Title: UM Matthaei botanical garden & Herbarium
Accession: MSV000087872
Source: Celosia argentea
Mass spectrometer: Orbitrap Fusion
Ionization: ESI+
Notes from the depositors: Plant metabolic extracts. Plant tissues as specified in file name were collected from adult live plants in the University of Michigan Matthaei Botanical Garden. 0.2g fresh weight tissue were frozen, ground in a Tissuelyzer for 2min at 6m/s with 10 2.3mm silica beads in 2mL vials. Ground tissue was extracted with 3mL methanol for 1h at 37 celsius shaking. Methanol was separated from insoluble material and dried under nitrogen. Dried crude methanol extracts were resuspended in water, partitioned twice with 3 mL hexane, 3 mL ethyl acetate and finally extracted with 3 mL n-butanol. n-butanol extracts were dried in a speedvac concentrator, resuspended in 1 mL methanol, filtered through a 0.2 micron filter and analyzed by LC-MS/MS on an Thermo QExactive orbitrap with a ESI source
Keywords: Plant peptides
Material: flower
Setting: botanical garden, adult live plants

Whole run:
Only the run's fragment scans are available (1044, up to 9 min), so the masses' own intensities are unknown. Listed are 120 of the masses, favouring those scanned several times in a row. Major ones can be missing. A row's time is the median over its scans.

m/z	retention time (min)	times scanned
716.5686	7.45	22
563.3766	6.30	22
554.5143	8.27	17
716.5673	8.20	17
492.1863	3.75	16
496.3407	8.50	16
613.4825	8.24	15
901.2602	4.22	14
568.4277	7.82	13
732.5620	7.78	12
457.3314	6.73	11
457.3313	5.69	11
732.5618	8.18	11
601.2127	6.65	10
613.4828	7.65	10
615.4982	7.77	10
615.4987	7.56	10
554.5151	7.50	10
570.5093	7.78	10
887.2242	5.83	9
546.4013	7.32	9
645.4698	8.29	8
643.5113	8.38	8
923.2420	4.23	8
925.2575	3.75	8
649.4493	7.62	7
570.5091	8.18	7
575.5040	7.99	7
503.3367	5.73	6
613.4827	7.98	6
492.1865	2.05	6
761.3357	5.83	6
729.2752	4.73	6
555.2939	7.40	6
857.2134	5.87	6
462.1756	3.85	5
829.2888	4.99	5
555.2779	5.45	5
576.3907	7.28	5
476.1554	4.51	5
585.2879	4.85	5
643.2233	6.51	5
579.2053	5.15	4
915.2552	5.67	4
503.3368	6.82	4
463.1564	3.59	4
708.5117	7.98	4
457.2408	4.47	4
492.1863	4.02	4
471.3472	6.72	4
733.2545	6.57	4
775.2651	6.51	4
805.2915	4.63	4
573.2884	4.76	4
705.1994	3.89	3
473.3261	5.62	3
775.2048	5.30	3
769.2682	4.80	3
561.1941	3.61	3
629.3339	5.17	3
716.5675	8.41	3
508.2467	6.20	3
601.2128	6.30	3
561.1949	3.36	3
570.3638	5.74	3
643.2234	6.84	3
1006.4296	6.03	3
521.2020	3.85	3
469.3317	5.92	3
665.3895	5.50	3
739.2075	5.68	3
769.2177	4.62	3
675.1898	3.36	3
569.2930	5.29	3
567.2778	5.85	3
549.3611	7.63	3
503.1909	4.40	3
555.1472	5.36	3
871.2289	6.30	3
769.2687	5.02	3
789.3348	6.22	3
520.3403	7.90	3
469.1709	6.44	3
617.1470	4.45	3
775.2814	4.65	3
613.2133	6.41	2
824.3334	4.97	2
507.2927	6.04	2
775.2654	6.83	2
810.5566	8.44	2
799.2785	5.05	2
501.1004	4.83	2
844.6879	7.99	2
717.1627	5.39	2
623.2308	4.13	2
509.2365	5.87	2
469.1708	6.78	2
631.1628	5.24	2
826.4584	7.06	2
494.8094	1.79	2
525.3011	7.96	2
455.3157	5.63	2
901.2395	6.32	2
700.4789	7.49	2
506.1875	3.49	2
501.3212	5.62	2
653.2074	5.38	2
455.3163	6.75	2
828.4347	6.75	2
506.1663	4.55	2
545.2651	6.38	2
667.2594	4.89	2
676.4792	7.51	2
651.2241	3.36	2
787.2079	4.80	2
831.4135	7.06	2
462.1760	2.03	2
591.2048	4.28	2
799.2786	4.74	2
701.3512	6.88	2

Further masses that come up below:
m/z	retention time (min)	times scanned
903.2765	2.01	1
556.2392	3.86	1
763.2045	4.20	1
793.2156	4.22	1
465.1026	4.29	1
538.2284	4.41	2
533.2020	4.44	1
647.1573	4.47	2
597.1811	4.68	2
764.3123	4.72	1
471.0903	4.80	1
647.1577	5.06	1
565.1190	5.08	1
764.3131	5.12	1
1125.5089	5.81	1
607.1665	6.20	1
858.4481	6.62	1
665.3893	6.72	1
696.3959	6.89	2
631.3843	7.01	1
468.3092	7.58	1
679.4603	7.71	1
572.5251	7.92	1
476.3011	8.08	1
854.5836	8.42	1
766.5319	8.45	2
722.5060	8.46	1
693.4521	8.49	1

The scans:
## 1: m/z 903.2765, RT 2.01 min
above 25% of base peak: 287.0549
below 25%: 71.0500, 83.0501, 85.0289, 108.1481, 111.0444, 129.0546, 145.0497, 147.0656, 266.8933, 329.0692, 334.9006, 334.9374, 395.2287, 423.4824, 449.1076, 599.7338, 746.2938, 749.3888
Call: Level 3: C39H50O24 | [M+H]+ | CC1OC(OCC2OC(Oc3c(-c4ccc(O)cc4)oc4cc(OC5OC(CO)C(O)C(O)C5OC5OC(C)C(O)C(O)C5O)cc(O)c4c3=O)C(O)C(O)C2O)C(O)C(O)C1O or isomer. Belongs to Phenylpropanoids and polyketides > Flavonoids.
Peak assignments: 71.0500 C4H7O+ | 83.0501 C5H7O+ | 85.0289 C4H5O2+ | 111.0444 C6H7O2+ | 129.0546 C6H9O3+ | 147.0656 C6H11O4+ | 287.0549 C15H11O6+ | 449.1076 C21H21O11+

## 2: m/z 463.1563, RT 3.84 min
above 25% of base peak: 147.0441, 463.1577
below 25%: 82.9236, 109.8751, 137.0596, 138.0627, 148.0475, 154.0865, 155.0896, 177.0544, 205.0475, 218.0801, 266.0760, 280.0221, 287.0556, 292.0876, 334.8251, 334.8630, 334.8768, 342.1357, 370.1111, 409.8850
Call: [M+Na]+ of C21H28O10; best candidate, uncertain: COc1cc(C(O)C(CO)Oc2c(OC)cc(C(O)C(O)CO)cc2OC)ccc1O. A better scan would help confirm this. Estimated probability 0.55.
Peak assignments: 137.0596 C8H9O2+ | 147.0441 C9H7O2+ | 177.0544 C10H9O3+ | 205.0475 C9H10NaO4+ | 266.0760 C11H15NaO6+• | 463.1577 C21H28NaO10+ precursor
Possible structures for C21H28O10 [M+Na]+ (probability): 0.55 COc1cc(C(O)C(CO)Oc2c(OC)cc(C(O)C(O)CO)cc2OC)ccc1O | 0.45 other

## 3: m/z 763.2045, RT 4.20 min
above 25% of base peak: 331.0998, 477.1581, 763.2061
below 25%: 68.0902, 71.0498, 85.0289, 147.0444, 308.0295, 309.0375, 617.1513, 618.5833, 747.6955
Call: [M+Na]+ of C33H40O19: Clitorin, CC1OC(OCC2OC(Oc3c(-c4ccc(O)cc4)oc4cc(O)cc(O)c4c3=O)C(OC3OC(C)C(O)C(O)C3O)C(O)C2O)C(O)C(O)C1O, or an isomer much like it. Estimated probability 0.97. Class: Flavonoids.
Peak assignments: 309.0375 C15H10NaO6+ | 331.0998 C12H20NaO9+ | 477.1581 C18H30NaO13+ | 763.2061 C33H40NaO19+ precursor
Possible structures for C33H40O19 [M+Na]+ (probability): 0.22 Clitorin, CC1OC(OCC2OC(Oc3c(-c4ccc(O)cc4)oc4cc(O)cc(O)c4c3=O)C(OC3OC(C)C(O)C(O)C3O)C(O)C2O)C(O)C(O)C1O | 0.09 CC1OC(OCC2OC(Oc3c(-c4ccc(O)cc4)oc4cc(O)cc(O)c4c3=O)C(O)C(OC3OC(C)C(O)C(O)C3O)C2O)C(O)C(O)C1O | 0.69 other

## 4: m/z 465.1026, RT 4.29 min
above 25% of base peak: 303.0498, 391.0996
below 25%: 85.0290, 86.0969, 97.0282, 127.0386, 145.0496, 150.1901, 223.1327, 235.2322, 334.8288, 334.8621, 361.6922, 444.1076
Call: [M+H]+, C21H20O12, O=c1c(OC2OC(CO)C(O)C(O)C2O)c(-c2ccc(O)c(O)c2)oc2cc(O)cc(O)c12, Hyperoside [level 2] Alternative with the same formula: Isoquercitroside (O=c1c(OC2OC(C(O)CO)C(O)C2O)c(-c2ccc(O)c(O)c2)oc2cc(O)cc(O)c12). Belongs to Phenylpropanoids and polyketides / Flavonoids.
Peak assignments: 85.0290 C4H5O2+ | 97.0282 C5H5O2+ | 127.0386 C6H7O3+ | 145.0496 C6H9O4+ | 303.0498 C15H11O7+

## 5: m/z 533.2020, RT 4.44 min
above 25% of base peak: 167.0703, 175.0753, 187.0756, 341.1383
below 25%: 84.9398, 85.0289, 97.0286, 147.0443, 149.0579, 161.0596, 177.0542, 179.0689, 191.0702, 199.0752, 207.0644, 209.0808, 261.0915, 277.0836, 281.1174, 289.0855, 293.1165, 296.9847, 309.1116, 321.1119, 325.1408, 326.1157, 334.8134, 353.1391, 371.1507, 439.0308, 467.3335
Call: Tentatively COc1cc(C2Oc3c(OC)cc(C=CCO)cc3C2COC2OC(CO)C(O)C(O)C2O)cc(OC)c1O or a related isomer (C27H34O12, [M+H-H2O]+). Estimated probability 0.51. Class: 2-arylbenzofuran flavonoids.
Peak assignments: 85.0289 C4H5O2+ | 161.0596 C10H9O2+ | 167.0703 C9H11O3+ | 175.0753 C11H11O2+ | 187.0756 C12H11O2+ | 191.0702 C11H11O3+ | 199.0752 C13H11O2+ | 281.1174 C18H17O3+ | 289.0855 C19H13O3+ | 309.1116 C19H17O4+ | 321.1119 C20H17O4+ | 341.1383 C20H21O5+ | 353.1391 C21H21O5+

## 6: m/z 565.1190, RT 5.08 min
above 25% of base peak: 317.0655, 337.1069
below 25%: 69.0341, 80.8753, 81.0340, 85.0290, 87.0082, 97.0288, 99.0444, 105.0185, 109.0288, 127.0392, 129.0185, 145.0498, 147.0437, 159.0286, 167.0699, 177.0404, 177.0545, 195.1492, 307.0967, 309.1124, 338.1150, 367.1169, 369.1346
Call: [M+H]+ of C25H24O15; probably Isorhamnetin 3-(6''-malonylglucoside), COc1cc(-c2oc3cc(O)cc(O)c3c(=O)c2OC2OC(COC(=O)CC(=O)O)C(O)C(O)C2O)ccc1O or a near isomer. Estimated probability 0.87. Class: Flavonoids.
Peak assignments: 85.0290 C4H5O2+ | 109.0288 C6H5O2+ | 127.0392 C6H7O3+ | 159.0286 C6H7O5+ | 177.0545 C10H9O3+ | 317.0655 C16H13O7+ | 337.1069 C20H17O5+ | 367.1169 C21H19O6+ | 369.1346 C21H21O6+
Possible structures for C25H24O15 [M+H]+ (probability): 0.35 Isorhamnetin 3-(6''-malonylglucoside), COc1cc(-c2oc3cc(O)cc(O)c3c(=O)c2OC2OC(COC(=O)CC(=O)O)C(O)C(O)C2O)ccc1O | 0.65 other

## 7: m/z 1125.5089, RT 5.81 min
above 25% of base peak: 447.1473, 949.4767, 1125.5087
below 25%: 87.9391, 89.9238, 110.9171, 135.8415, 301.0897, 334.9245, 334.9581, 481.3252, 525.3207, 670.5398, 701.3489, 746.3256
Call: Tentatively Celosin I, CC1OC(OC(=O)C23CCC(C)(C)CC2C2=CCC4C5(C)CC(O)C(OC6OC(C(=O)O)C(O)C(O)C6O)C(C)(C(=O)O)C5CCC4(C)C2(C)CC3)C(OC2OC(C)C(OC3OCC(O)C(O)C3O)C(O)C2O)C(O)C1O or a related isomer (C53H82O24, [M+Na]+). Estimated probability 0.52. Class: Prenol lipids.
Peak assignments: 447.1473 C17H28NaO12+ | 701.3489 C36H54NaO12+ | 949.4767 C47H74NaO18+ | 1125.5087 C53H82NaO24+ precursor
Possible structures for C53H82O24 [M+Na]+ (probability): 0.40 Celosin I, CC1OC(OC(=O)C23CCC(C)(C)CC2C2=CCC4C5(C)CC(O)C(OC6OC(C(=O)O)C(O)C(O)C6O)C(C)(C(=O)O)C5CCC4(C)C2(C)CC3)C(OC2OC(C)C(OC3OCC(O)C(O)C3O)C(O)C2O)C(O)C1O | 0.60 other

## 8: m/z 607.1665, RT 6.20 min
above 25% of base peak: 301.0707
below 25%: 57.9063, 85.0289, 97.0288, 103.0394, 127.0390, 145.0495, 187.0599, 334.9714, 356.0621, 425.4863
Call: Tentatively Oxytroflavoside D, COc1cc(O)c2c(=O)c(OC3OC(COC(=O)CC(C)(O)CC(=O)O)C(O)C(O)C3O)c(-c3ccc(O)cc3)oc2c1 or a related isomer (C28H30O15, [M+H]+). Estimated probability 0.52.
Peak assignments: 85.0289 C4H5O2+ | 97.0288 C5H5O2+ | 103.0394 C4H7O3+ | 127.0390 C6H7O3+ | 145.0495 C6H9O4+ | 301.0707 C16H13O6+

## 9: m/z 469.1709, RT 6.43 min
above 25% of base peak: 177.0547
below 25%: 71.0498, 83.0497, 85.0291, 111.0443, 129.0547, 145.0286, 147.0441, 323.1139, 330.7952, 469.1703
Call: Tentatively COc1cc(C=CC(=O)OC2OC(C)C(OC3OC(C)C(O)C(O)C3O)C(O)C2O)ccc1O or a related isomer (C22H30O12, [M+H-H2O]+). Estimated probability 0.51.
Peak assignments: 71.0498 C4H7O+ | 85.0291 C4H5O2+ | 129.0547 C6H9O3+ | 145.0286 C9H5O2+ | 147.0441 C9H7O2+ | 177.0547 C10H9O3+ | 469.1703 C22H29O11+ precursor

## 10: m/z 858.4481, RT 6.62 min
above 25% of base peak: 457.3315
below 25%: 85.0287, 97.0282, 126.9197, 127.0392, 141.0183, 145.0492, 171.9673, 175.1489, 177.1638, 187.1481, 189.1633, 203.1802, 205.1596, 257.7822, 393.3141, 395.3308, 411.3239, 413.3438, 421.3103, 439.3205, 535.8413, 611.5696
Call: Tentatively CC1(C)CCC2(C(=O)OC3OC(CO)C(O)C(O)C3O)CCC3(C)C(=CCC4C5(C)CC(O)C(OC6OC(C(=O)O)C(O)C(O)C6O)C(C)(C(=O)O)C5CCC43C)C2C1 or a related isomer (C42H64O17, [M+NH4]+). Estimated probability 0.52.
Peak assignments: 85.0287 C4H5O2+ | 97.0282 C5H5O2+ | 127.0392 C6H7O3+ | 141.0183 C6H5O4+ | 145.0492 C6H9O4+ | 175.1489 C13H19+ | 177.1638 C13H21+ | 187.1481 C14H19+ | 189.1633 C14H21+ | 203.1802 C15H23+ | 205.1596 C14H21O+ | 393.3141 C28H41O+ | 395.3308 C28H43O+ | 421.3103 C29H41O2+ | 439.3205 C29H43O3+ | 457.3315 C29H45O4+

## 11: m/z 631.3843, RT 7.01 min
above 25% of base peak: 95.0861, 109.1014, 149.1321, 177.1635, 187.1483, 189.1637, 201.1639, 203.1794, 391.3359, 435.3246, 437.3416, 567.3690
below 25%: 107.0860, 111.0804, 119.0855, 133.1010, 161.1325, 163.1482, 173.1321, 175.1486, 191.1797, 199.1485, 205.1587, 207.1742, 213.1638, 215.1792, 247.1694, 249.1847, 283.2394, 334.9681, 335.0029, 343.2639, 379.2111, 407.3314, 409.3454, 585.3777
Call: Tentatively CC1(C)CCC2(C(=O)O)CCC3(C)C(=CCC4C5(C)CCC(OC6OC(C(=O)O)C(O)C(O)C6O)C(C)(CO)C5CCC43C)C2C1 or a related isomer (C36H56O10, [M+H-H2O]+). Estimated probability 0.58.
Peak assignments: 95.0861 C7H11+ | 107.0860 C8H11+ | 109.1014 C8H13+ | 111.0804 C7H11O+ | 119.0855 C9H11+ | 133.1010 C10H13+ | 149.1321 C11H17+ | 161.1325 C12H17+ | 163.1482 C12H19+ | 173.1321 C13H17+ | 175.1486 C13H19+ | 177.1635 C13H21+ | 187.1483 C14H19+ | 189.1637 C14H21+ | 191.1797 C14H23+ | 199.1485 C15H19+ | 201.1639 C15H21+ | 203.1794 C15H23+ | 205.1587 C14H21O+ | 207.1742 C14H23O+ | 213.1638 C16H21+ | 215.1792 C16H23+ | 247.1694 C16H23O2+ | 249.1847 C16H25O2+ | 343.2639 C23H35O2+ | 379.2111 C21H31O6+ | 391.3359 C29H43+ | 407.3314 C29H43O+ | 409.3454 C29H45O+ | 435.3246 C30H43O2+ | 437.3416 C30H45O2+ | 567.3690 C35H51O6+ | 585.3777 C35H53O7+
Possible structures for C36H56O10 [M+H-H2O]+ (probability): 0.14 CC1(C)CCC2(C(=O)O)CCC3(C)C(=CCC4C5(C)CCC(OC6OC(C(=O)O)C(O)C(O)C6O)C(C)(CO)C5CCC43C)C2C1 | 0.86 other

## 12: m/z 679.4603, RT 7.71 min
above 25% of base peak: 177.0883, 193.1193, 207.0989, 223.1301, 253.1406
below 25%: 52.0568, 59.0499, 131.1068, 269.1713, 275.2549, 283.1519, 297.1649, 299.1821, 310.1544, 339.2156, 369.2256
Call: [M+Na]+ of C33H68O12, probably PPG (11), CC(O)COC(C)COC(C)COC(C)COC(C)COC(C)COC(C)COC(C)COC(C)COC(C)COC(C)CO. Estimated probability 0.79. Class: Organooxygen compounds. Another ion of the same compound would help confirm this.
Peak assignments: 131.1068 C7H15O2+ | 299.1821 C14H28NaO5+

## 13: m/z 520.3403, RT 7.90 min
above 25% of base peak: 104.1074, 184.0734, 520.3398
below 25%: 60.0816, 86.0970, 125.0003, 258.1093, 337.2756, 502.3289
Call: Lipid: LPC 18:2 (C26H50NO7P, [M+H]+).
Peak assignments: 86.0970 C5H12N+ | 104.1074 C5H14NO+ | 184.0734 C5H15NO4P+ | 502.3289 C26H49NO6P+ | 520.3398 C26H51NO7P+ precursor

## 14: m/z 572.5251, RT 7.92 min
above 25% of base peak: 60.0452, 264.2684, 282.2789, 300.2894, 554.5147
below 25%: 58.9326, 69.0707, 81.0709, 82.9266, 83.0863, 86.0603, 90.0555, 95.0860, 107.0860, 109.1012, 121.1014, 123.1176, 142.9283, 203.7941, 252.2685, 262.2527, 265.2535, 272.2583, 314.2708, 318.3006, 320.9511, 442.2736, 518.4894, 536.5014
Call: Tentatively the lipid Cer 34:0;O4 (C34H69NO5, [M+H]+). Estimated probability 0.55.
Peak assignments: 60.0452 C2H6NO+ | 95.0860 C7H11+ | 121.1014 C9H13+ | 252.2685 C17H34N+ | 262.2527 C18H32N+ | 264.2684 C18H34N+ | 265.2535 C18H33O+ | 272.2583 C16H34NO2+ | 282.2789 C18H36NO+ | 300.2894 C18H38NO2+ | 318.3006 C18H40NO3+ | 554.5147 C34H68NO4+

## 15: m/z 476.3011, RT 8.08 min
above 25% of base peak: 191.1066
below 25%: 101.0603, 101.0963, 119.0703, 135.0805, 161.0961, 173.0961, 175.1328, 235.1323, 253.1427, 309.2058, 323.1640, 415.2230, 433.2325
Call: [M+NH4]+ of C27H38O6, probably CCCCOCCOCC(O)COc1ccc(C(C)(C)c2ccc(OCC3CO3)cc2)cc1. Estimated probability 0.78. Class: Benzene and substituted derivatives.
Peak assignments: 135.0805 C9H11O+ | 173.0961 C12H13O+ | 191.1066 C12H15O2+ (*C(C)(C)c1ccc(OCC2CO2)cc1) | 309.2058 C18H29O4+ (*C(C)(C)c1ccc(OCC(O)COCCOCCCC)cc1)
Possible structures for C27H38O6 [M+NH4]+ (probability): 0.78 CCCCOCCOCC(O)COc1ccc(C(C)(C)c2ccc(OCC3CO3)cc2)cc1 | 0.22 other

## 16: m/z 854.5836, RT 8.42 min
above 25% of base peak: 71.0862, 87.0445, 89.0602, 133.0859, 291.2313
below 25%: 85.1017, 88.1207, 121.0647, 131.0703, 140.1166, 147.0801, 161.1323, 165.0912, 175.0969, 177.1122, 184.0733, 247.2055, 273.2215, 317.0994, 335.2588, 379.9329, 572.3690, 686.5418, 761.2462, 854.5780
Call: Tentatively CCCCCCCCCc1ccc(OCCOCCOCCOCCOCCOCCOCCOCCOCCOCCOCCOCCOCCOCCO)cc1 or a related isomer (C43H80O15, [M+NH4]+). Estimated probability 0.52.
Peak assignments: 71.0862 C5H11+ | 85.1017 C6H13+ | 87.0445 C4H7O2+ | 89.0602 C4H9O2+ | 121.0647 C8H9O+ | 131.0703 C6H11O3+ | 133.0859 C6H13O3+ | 147.0801 C10H11O+ | 165.0912 C10H13O2+ | 175.0969 C8H15O4+ | 177.1122 C8H17O4+ | 247.2055 C17H27O+ | 273.2215 C19H29O+ | 291.2313 C19H31O2+ | 335.2588 C21H35O3+ | 854.5780 C43H84NO15+ precursor
Possible structures for C43H80O15 [M+NH4]+ (probability): 0.33 CCCCCCCCCc1ccc(OCCOCCOCCOCCOCCOCCOCCOCCOCCOCCOCCOCCOCCOCCO)cc1 | 0.06 CCC(C)CCC(CC)c1ccc(OCCOCCOCCOCCOCCOCCOCCOCCOCCOCCOCCOCCOCCOCCO)cc1 | 0.04 CCCCCCC(C)(C)c1ccc(OCCOCCOCCOCCOCCOCCOCCOCCOCCOCCOCCOCCOCCOCCO)cc1 | 0.57 other

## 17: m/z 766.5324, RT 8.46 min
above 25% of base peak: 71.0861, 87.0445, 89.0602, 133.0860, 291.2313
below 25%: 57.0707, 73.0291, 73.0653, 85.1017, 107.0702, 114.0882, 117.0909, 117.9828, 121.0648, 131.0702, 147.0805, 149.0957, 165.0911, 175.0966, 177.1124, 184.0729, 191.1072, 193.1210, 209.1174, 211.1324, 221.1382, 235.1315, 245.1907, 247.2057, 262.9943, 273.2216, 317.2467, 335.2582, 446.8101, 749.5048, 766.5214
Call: Tentatively CCCCCCCCCc1ccc(OCCOCCOCCOCCOCCOCCOCCOCCOCCOCCOCCOCCO)cc1 or a related isomer (C39H72O13, [M+NH4]+). Estimated probability 0.52.
Peak assignments: 57.0707 C4H9+ | 71.0861 C5H11+ | 73.0291 C3H5O2+ | 85.1017 C6H13+ | 87.0445 C4H7O2+ | 89.0602 C4H9O2+ | 121.0648 C8H9O+ | 131.0702 C6H11O3+ | 133.0860 C6H13O3+ | 147.0805 C10H11O+ | 165.0911 C10H13O2+ | 175.0966 C8H15O4+ | 177.1124 C8H17O4+ | 191.1072 C12H15O2+ | 247.2057 C17H27O+ | 291.2313 C19H31O2+ | 749.5048 C39H73O13+
Possible structures for C39H72O13 [M+NH4]+ (probability): 0.33 CCCCCCCCCc1ccc(OCCOCCOCCOCCOCCOCCOCCOCCOCCOCCOCCOCCO)cc1 | 0.04 CCCCCCC(C)(C)c1ccc(OCCOCCOCCOCCOCCOCCOCCOCCOCCOCCOCCOCCO)cc1 | 0.63 other

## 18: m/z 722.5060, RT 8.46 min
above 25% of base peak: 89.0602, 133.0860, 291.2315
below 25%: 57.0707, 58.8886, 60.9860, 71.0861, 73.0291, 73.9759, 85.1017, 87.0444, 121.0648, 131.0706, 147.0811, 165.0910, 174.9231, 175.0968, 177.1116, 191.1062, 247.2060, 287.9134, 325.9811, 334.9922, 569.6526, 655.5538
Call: Tentatively CCCCCCCCCc1ccc(OCCOCCOCCOCCOCCOCCOCCOCCOCCOCCOCCO)cc1 or a related isomer (C37H68O12, [M+NH4]+). Estimated probability 0.52. Class: Phenol ethers.
Peak assignments: 57.0707 C4H9+ | 71.0861 C5H11+ | 73.0291 C3H5O2+ | 85.1017 C6H13+ | 87.0444 C4H7O2+ | 89.0602 C4H9O2+ | 121.0648 C8H9O+ | 131.0706 C6H11O3+ | 133.0860 C6H13O3+ | 147.0811 C10H11O+ | 165.0910 C10H13O2+ | 175.0968 C8H15O4+ | 177.1116 C8H17O4+ | 247.2060 C17H27O+ | 291.2315 C19H31O2+
Possible structures for C37H68O12 [M+NH4]+ (probability): 0.37 CCCCCCCCCc1ccc(OCCOCCOCCOCCOCCOCCOCCOCCOCCOCCOCCO)cc1 | 0.11 CCCCCCC(C)(C)c1ccc(OCCOCCOCCOCCOCCOCCOCCOCCOCCOCCOCCO)cc1 | 0.06 CCC(C)CCC(CC)c1ccc(OCCOCCOCCOCCOCCOCCOCCOCCOCCOCCOCCO)cc1 | 0.46 other

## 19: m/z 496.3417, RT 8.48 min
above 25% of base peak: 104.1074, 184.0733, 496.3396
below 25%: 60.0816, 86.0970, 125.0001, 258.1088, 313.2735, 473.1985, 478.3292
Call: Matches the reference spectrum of LPC 16:0: C24H50NO7P, ion [M+H]+. Branching and the place of the chain on the backbone are not determined. Belongs to lysophosphatidylcholine.
Peak assignments: 60.0816 C3H10N+ | 86.0970 C5H12N+ | 104.1074 C5H14NO+ | 125.0001 C2H6O4P+ | 184.0733 C5H15NO4P+ | 313.2735 C19H37O3+ | 478.3292 C24H49NO6P+ | 496.3396 C24H51NO7P+ precursor

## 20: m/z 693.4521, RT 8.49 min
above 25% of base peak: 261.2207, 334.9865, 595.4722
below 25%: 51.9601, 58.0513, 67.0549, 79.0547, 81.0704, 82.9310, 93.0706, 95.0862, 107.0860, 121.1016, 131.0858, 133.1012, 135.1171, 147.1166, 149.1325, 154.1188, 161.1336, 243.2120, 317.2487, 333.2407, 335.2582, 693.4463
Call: Tentatively the lipid PA 36:6 (C39H65O8P, [M+H]+). A better scan would help confirm this. Estimated probability 0.56.
Peak assignments: 67.0549 C5H7+ | 79.0547 C6H7+ | 81.0704 C6H9+ | 93.0706 C7H9+ | 95.0862 C7H11+ | 107.0860 C8H11+ | 121.1016 C9H13+ | 131.0858 C10H11+ | 133.1012 C10H13+ | 135.1171 C10H15+ | 147.1166 C11H15+ | 149.1325 C11H17+ | 261.2207 C18H29O+ | 317.2487 C21H33O2+ | 335.2582 C21H35O3+ | 595.4722 C39H63O4+ | 693.4463 C39H66O8P+ precursor

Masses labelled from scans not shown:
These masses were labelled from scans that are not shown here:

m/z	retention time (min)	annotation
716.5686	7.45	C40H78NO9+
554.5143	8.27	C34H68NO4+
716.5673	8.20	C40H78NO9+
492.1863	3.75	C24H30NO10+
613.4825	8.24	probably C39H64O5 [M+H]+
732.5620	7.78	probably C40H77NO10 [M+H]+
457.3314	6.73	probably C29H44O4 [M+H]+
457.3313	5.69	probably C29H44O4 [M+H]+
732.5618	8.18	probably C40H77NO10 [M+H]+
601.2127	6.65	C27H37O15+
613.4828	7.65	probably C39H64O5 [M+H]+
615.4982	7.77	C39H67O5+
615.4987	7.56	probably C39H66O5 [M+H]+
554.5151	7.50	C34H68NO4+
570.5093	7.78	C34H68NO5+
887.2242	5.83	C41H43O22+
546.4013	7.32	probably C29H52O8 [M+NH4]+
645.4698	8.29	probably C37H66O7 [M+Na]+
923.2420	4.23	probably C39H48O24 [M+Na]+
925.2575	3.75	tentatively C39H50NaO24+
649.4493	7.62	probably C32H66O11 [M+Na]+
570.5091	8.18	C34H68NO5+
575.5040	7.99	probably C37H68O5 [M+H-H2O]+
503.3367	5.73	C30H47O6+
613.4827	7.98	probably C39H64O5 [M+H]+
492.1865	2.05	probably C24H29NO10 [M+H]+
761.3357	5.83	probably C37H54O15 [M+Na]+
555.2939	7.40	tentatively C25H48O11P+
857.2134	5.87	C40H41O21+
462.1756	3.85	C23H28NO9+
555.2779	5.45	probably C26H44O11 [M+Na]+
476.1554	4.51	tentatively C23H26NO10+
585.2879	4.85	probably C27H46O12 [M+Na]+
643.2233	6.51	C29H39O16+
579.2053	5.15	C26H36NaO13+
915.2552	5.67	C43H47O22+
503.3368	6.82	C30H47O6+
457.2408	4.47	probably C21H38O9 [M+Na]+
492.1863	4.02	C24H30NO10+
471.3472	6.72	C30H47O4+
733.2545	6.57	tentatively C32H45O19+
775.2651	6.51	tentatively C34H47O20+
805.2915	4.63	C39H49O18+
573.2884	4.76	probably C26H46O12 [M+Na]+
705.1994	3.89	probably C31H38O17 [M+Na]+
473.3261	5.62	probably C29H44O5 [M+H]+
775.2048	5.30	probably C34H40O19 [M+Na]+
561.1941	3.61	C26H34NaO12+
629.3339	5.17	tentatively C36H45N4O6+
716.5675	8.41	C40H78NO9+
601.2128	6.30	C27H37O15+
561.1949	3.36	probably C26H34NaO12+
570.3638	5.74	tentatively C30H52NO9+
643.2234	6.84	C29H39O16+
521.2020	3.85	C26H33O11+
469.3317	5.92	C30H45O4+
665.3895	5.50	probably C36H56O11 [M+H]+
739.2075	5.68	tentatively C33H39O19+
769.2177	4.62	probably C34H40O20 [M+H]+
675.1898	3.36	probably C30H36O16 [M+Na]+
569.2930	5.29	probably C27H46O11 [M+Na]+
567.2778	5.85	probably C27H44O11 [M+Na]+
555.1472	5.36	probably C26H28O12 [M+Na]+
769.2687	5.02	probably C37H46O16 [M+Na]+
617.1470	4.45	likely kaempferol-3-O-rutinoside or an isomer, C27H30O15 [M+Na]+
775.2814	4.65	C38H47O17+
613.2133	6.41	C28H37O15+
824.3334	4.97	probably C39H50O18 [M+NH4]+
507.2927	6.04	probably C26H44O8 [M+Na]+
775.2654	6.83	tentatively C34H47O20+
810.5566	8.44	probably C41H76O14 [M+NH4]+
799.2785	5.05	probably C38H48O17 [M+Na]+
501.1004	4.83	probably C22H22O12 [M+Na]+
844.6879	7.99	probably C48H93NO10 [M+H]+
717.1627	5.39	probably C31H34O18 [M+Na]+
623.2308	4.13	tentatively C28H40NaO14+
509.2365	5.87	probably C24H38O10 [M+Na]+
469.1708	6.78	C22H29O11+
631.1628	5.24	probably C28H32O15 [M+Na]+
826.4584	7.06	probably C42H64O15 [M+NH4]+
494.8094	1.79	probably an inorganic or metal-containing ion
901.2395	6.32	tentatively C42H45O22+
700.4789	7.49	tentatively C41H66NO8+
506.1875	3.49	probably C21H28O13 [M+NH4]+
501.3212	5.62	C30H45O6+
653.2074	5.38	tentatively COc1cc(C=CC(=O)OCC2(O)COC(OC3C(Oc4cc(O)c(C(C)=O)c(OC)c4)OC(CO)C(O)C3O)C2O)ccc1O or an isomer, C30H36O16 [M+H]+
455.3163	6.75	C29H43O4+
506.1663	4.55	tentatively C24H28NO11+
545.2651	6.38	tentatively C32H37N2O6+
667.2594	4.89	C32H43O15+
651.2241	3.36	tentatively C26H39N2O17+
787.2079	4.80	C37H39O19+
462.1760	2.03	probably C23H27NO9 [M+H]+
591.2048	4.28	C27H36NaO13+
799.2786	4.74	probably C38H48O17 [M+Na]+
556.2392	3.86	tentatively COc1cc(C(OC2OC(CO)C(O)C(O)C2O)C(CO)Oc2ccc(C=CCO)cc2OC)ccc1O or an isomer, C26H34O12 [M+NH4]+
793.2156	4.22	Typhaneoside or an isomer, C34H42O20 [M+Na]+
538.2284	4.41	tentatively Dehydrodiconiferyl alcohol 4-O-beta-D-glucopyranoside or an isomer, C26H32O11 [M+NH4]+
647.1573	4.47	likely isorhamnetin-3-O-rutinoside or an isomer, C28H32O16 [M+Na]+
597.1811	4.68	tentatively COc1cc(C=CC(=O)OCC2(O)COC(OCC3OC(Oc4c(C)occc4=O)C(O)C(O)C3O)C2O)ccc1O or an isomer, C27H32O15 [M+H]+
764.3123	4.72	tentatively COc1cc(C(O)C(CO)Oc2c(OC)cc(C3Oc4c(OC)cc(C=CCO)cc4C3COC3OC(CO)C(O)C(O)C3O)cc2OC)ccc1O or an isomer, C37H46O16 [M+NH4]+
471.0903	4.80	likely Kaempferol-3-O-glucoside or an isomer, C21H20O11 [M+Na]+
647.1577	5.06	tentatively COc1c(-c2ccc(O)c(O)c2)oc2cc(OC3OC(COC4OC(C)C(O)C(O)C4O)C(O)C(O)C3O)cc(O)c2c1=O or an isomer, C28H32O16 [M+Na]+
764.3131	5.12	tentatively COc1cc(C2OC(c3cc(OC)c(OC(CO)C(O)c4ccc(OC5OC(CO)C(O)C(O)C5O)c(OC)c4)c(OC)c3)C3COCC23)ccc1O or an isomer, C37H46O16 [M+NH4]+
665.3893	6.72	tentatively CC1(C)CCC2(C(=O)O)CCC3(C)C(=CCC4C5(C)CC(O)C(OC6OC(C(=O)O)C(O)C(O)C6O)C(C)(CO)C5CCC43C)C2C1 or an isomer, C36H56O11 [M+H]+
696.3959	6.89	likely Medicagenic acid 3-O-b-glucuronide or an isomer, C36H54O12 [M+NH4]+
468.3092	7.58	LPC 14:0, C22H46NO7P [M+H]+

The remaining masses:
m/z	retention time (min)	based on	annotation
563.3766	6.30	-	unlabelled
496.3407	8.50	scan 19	putatively LPC 16:0, C24H50NO7P [M+H]+
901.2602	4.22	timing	probably [M+H]+ of the molecule that gives 923.2420 (C39H48O24)
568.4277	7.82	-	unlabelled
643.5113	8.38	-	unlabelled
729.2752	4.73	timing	probably [M+H-H2O]+ of the molecule that gives 764.3123 (C37H46O16)
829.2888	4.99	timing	probably [M+Na]+ of the molecule that gives 824.3334 (C39H50O18)
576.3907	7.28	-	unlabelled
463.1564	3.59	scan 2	tentatively COc1cc(C(O)C(CO)Oc2c(OC)cc(C(O)C(O)CO)cc2OC)ccc1O, C21H28O10 [M+Na]+
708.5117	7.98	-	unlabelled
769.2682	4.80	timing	probably [M+Na]+ of the molecule that gives 764.3123 (C37H46O16)
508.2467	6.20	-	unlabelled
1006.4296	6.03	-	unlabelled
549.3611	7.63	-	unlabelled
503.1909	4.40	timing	probably [M+H-H2O]+ of the molecule that gives 538.2284 (C26H32O11)
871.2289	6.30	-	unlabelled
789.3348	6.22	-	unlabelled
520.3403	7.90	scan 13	LPC 18:2, C26H50NO7P [M+H]+
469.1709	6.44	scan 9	tentatively COc1cc(C=CC(=O)OC2OC(C)C(OC3OC(C)C(O)C(O)C3O)C(O)C2O)ccc1O or an isomer, C22H30O12 [M+H-H2O]+
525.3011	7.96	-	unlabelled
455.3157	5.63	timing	probably [M+H-H2O]+ of the molecule that gives 473.3261 (C29H44O5)
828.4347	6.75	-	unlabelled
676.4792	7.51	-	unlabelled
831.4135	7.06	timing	probably [M+Na]+ of the molecule that gives 826.4584 (C42H64O15)
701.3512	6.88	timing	probably [M+Na]+ of the molecule that gives 696.3959 (likely Medicagenic acid 3-O-b-glucuronide or an isomer)
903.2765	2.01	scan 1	tentatively CC1OC(OCC2OC(Oc3c(-c4ccc(O)cc4)oc4cc(OC5OC(CO)C(O)C(O)C5OC5OC(C)C(O)C(O)C5O)cc(O)c4c3=O)C(O)C(O)C2O)C(O)C(O)C1O or an isomer, C39H50O24 [M+H]+
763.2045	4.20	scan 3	Clitorin or an isomer, C33H40O19 [M+Na]+
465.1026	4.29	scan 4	putatively Hyperoside or an isomer, C21H20O12 [M+H]+
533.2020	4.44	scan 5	tentatively COc1cc(C2Oc3c(OC)cc(C=CCO)cc3C2COC2OC(CO)C(O)C(O)C2O)cc(OC)c1O or an isomer, C27H34O12 [M+H-H2O]+
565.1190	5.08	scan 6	likely Isorhamnetin 3-(6''-malonylglucoside) or an isomer, C25H24O15 [M+H]+
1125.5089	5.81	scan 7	tentatively Celosin I or an isomer, C53H82O24 [M+Na]+
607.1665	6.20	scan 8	tentatively Oxytroflavoside D or an isomer, C28H30O15 [M+H]+
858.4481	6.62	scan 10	tentatively CC1(C)CCC2(C(=O)OC3OC(CO)C(O)C(O)C3O)CCC3(C)C(=CCC4C5(C)CC(O)C(OC6OC(C(=O)O)C(O)C(O)C6O)C(C)(C(=O)O)C5CCC43C)C2C1 or an isomer, C42H64O17 [M+NH4]+
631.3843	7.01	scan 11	tentatively CC1(C)CCC2(C(=O)O)CCC3(C)C(=CCC4C5(C)CCC(OC6OC(C(=O)O)C(O)C(O)C6O)C(C)(CO)C5CCC43C)C2C1 or an isomer, C36H56O10 [M+H-H2O]+
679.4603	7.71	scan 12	likely PPG (11), C33H68O12 [M+Na]+, usually a lab contaminant
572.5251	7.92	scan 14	tentatively Cer 34:0;O4, C34H69NO5 [M+H]+
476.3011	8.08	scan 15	likely CCCCOCCOCC(O)COc1ccc(C(C)(C)c2ccc(OCC3CO3)cc2)cc1, C27H38O6 [M+NH4]+, usually a lab contaminant
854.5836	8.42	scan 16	tentatively CCCCCCCCCc1ccc(OCCOCCOCCOCCOCCOCCOCCOCCOCCOCCOCCOCCOCCOCCO)cc1 or an isomer, C43H80O15 [M+NH4]+, usually a lab contaminant
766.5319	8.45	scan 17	tentatively CCCCCCCCCc1ccc(OCCOCCOCCOCCOCCOCCOCCOCCOCCOCCOCCOCCO)cc1 or an isomer, C39H72O13 [M+NH4]+, usually a lab contaminant
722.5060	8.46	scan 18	tentatively CCCCCCCCCc1ccc(OCCOCCOCCOCCOCCOCCOCCOCCOCCOCCOCCO)cc1 or an isomer, C37H68O12 [M+NH4]+, usually a lab contaminant
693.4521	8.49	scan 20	tentatively PA 36:6, C39H65O8P [M+H]+

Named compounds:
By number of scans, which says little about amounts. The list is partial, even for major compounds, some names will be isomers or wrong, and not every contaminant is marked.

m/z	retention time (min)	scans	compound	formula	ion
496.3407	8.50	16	putatively LPC 16:0	C24H50NO7P	[M+H]+
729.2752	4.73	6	tentatively COc1cc(C(O)C(CO)Oc2c(OC)cc(C3Oc4c(OC)cc(C=CCO)cc4C3COC3OC(CO)C(O)C(O)C3O)cc2OC)ccc1O or an isomer	C37H46O16	probably [M+H-H2O]+
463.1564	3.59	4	tentatively COc1cc(C(O)C(CO)Oc2c(OC)cc(C(O)C(O)CO)cc2OC)ccc1O	C21H28O10	[M+Na]+
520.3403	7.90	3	LPC 18:2	C26H50NO7P	[M+H]+
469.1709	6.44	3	tentatively COc1cc(C=CC(=O)OC2OC(C)C(OC3OC(C)C(O)C(O)C3O)C(O)C2O)ccc1O or an isomer	C22H30O12	[M+H-H2O]+
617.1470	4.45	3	likely kaempferol-3-O-rutinoside or an isomer	C27H30O15	[M+Na]+
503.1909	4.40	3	tentatively Dehydrodiconiferyl alcohol 4-O-beta-D-glucopyranoside or an isomer	C26H32O11	probably [M+H-H2O]+
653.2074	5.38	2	tentatively COc1cc(C=CC(=O)OCC2(O)COC(OC3C(Oc4cc(O)c(C(C)=O)c(OC)c4)OC(CO)C(O)C3O)C2O)ccc1O or an isomer	C30H36O16	[M+H]+
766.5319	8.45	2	tentatively CCCCCCCCCc1ccc(OCCOCCOCCOCCOCCOCCOCCOCCOCCOCCOCCOCCO)cc1 or an isomer, usually a lab contaminant	C39H72O13	[M+NH4]+
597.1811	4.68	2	tentatively COc1cc(C=CC(=O)OCC2(O)COC(OCC3OC(Oc4c(C)occc4=O)C(O)C(O)C3O)C2O)ccc1O or an isomer	C27H32O15	[M+H]+
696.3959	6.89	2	likely Medicagenic acid 3-O-b-glucuronide or an isomer	C36H54O12	[M+NH4]+
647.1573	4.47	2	likely isorhamnetin-3-O-rutinoside or an isomer	C28H32O16	[M+Na]+
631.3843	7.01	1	tentatively CC1(C)CCC2(C(=O)O)CCC3(C)C(=CCC4C5(C)CCC(OC6OC(C(=O)O)C(O)C(O)C6O)C(C)(CO)C5CCC43C)C2C1 or an isomer	C36H56O10	[M+H-H2O]+
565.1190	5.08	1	likely Isorhamnetin 3-(6''-malonylglucoside) or an isomer	C25H24O15	[M+H]+
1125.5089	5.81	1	tentatively Celosin I or an isomer	C53H82O24	[M+Na]+
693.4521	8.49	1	tentatively PA 36:6	C39H65O8P	[M+H]+
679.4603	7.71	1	likely PPG (11), usually a lab contaminant	C33H68O12	[M+Na]+
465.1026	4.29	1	putatively Hyperoside or an isomer	C21H20O12	[M+H]+
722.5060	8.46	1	tentatively CCCCCCCCCc1ccc(OCCOCCOCCOCCOCCOCCOCCOCCOCCOCCOCCO)cc1 or an isomer, usually a lab contaminant	C37H68O12	[M+NH4]+
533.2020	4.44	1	tentatively COc1cc(C2Oc3c(OC)cc(C=CCO)cc3C2COC2OC(CO)C(O)C(O)C2O)cc(OC)c1O or an isomer	C27H34O12	[M+H-H2O]+
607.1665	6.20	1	tentatively Oxytroflavoside D or an isomer	C28H30O15	[M+H]+
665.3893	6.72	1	tentatively CC1(C)CCC2(C(=O)O)CCC3(C)C(=CCC4C5(C)CC(O)C(OC6OC(C(=O)O)C(O)C(O)C6O)C(C)(CO)C5CCC43C)C2C1 or an isomer	C36H56O11	[M+H]+
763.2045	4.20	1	Clitorin or an isomer	C33H40O19	[M+Na]+
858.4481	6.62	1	tentatively CC1(C)CCC2(C(=O)OC3OC(CO)C(O)C(O)C3O)CCC3(C)C(=CCC4C5(C)CC(O)C(OC6OC(C(=O)O)C(O)C(O)C6O)C(C)(C(=O)O)C5CCC43C)C2C1 or an isomer	C42H64O17	[M+NH4]+
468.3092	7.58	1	LPC 14:0	C22H46NO7P	[M+H]+
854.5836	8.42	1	tentatively CCCCCCCCCc1ccc(OCCOCCOCCOCCOCCOCCOCCOCCOCCOCCOCCOCCOCCOCCO)cc1 or an isomer, usually a lab contaminant	C43H80O15	[M+NH4]+
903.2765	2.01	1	tentatively CC1OC(OCC2OC(Oc3c(-c4ccc(O)cc4)oc4cc(OC5OC(CO)C(O)C(O)C5OC5OC(C)C(O)C(O)C5O)cc(O)c4c3=O)C(O)C(O)C2O)C(O)C(O)C1O or an isomer	C39H50O24	[M+H]+
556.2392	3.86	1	tentatively COc1cc(C(OC2OC(CO)C(O)C(O)C2O)C(CO)Oc2ccc(C=CCO)cc2OC)ccc1O or an isomer	C26H34O12	[M+NH4]+
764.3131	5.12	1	tentatively COc1cc(C2OC(c3cc(OC)c(OC(CO)C(O)c4ccc(OC5OC(CO)C(O)C(O)C5O)c(OC)c4)c(OC)c3)C3COCC23)ccc1O or an isomer	C37H46O16	[M+NH4]+
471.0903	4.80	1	likely Kaempferol-3-O-glucoside or an isomer	C21H20O11	[M+Na]+
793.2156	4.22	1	Typhaneoside or an isomer	C34H42O20	[M+Na]+
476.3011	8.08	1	likely CCCCOCCOCC(O)COc1ccc(C(C)(C)c2ccc(OCC3CO3)cc2)cc1, usually a lab contaminant	C27H38O6	[M+NH4]+
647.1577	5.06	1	tentatively COc1c(-c2ccc(O)c(O)c2)oc2cc(OC3OC(COC4OC(C)C(O)C(O)C4O)C(O)C(O)C3O)cc(O)c2c1=O or an isomer	C28H32O16	[M+Na]+
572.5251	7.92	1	tentatively Cer 34:0;O4	C34H69NO5	[M+H]+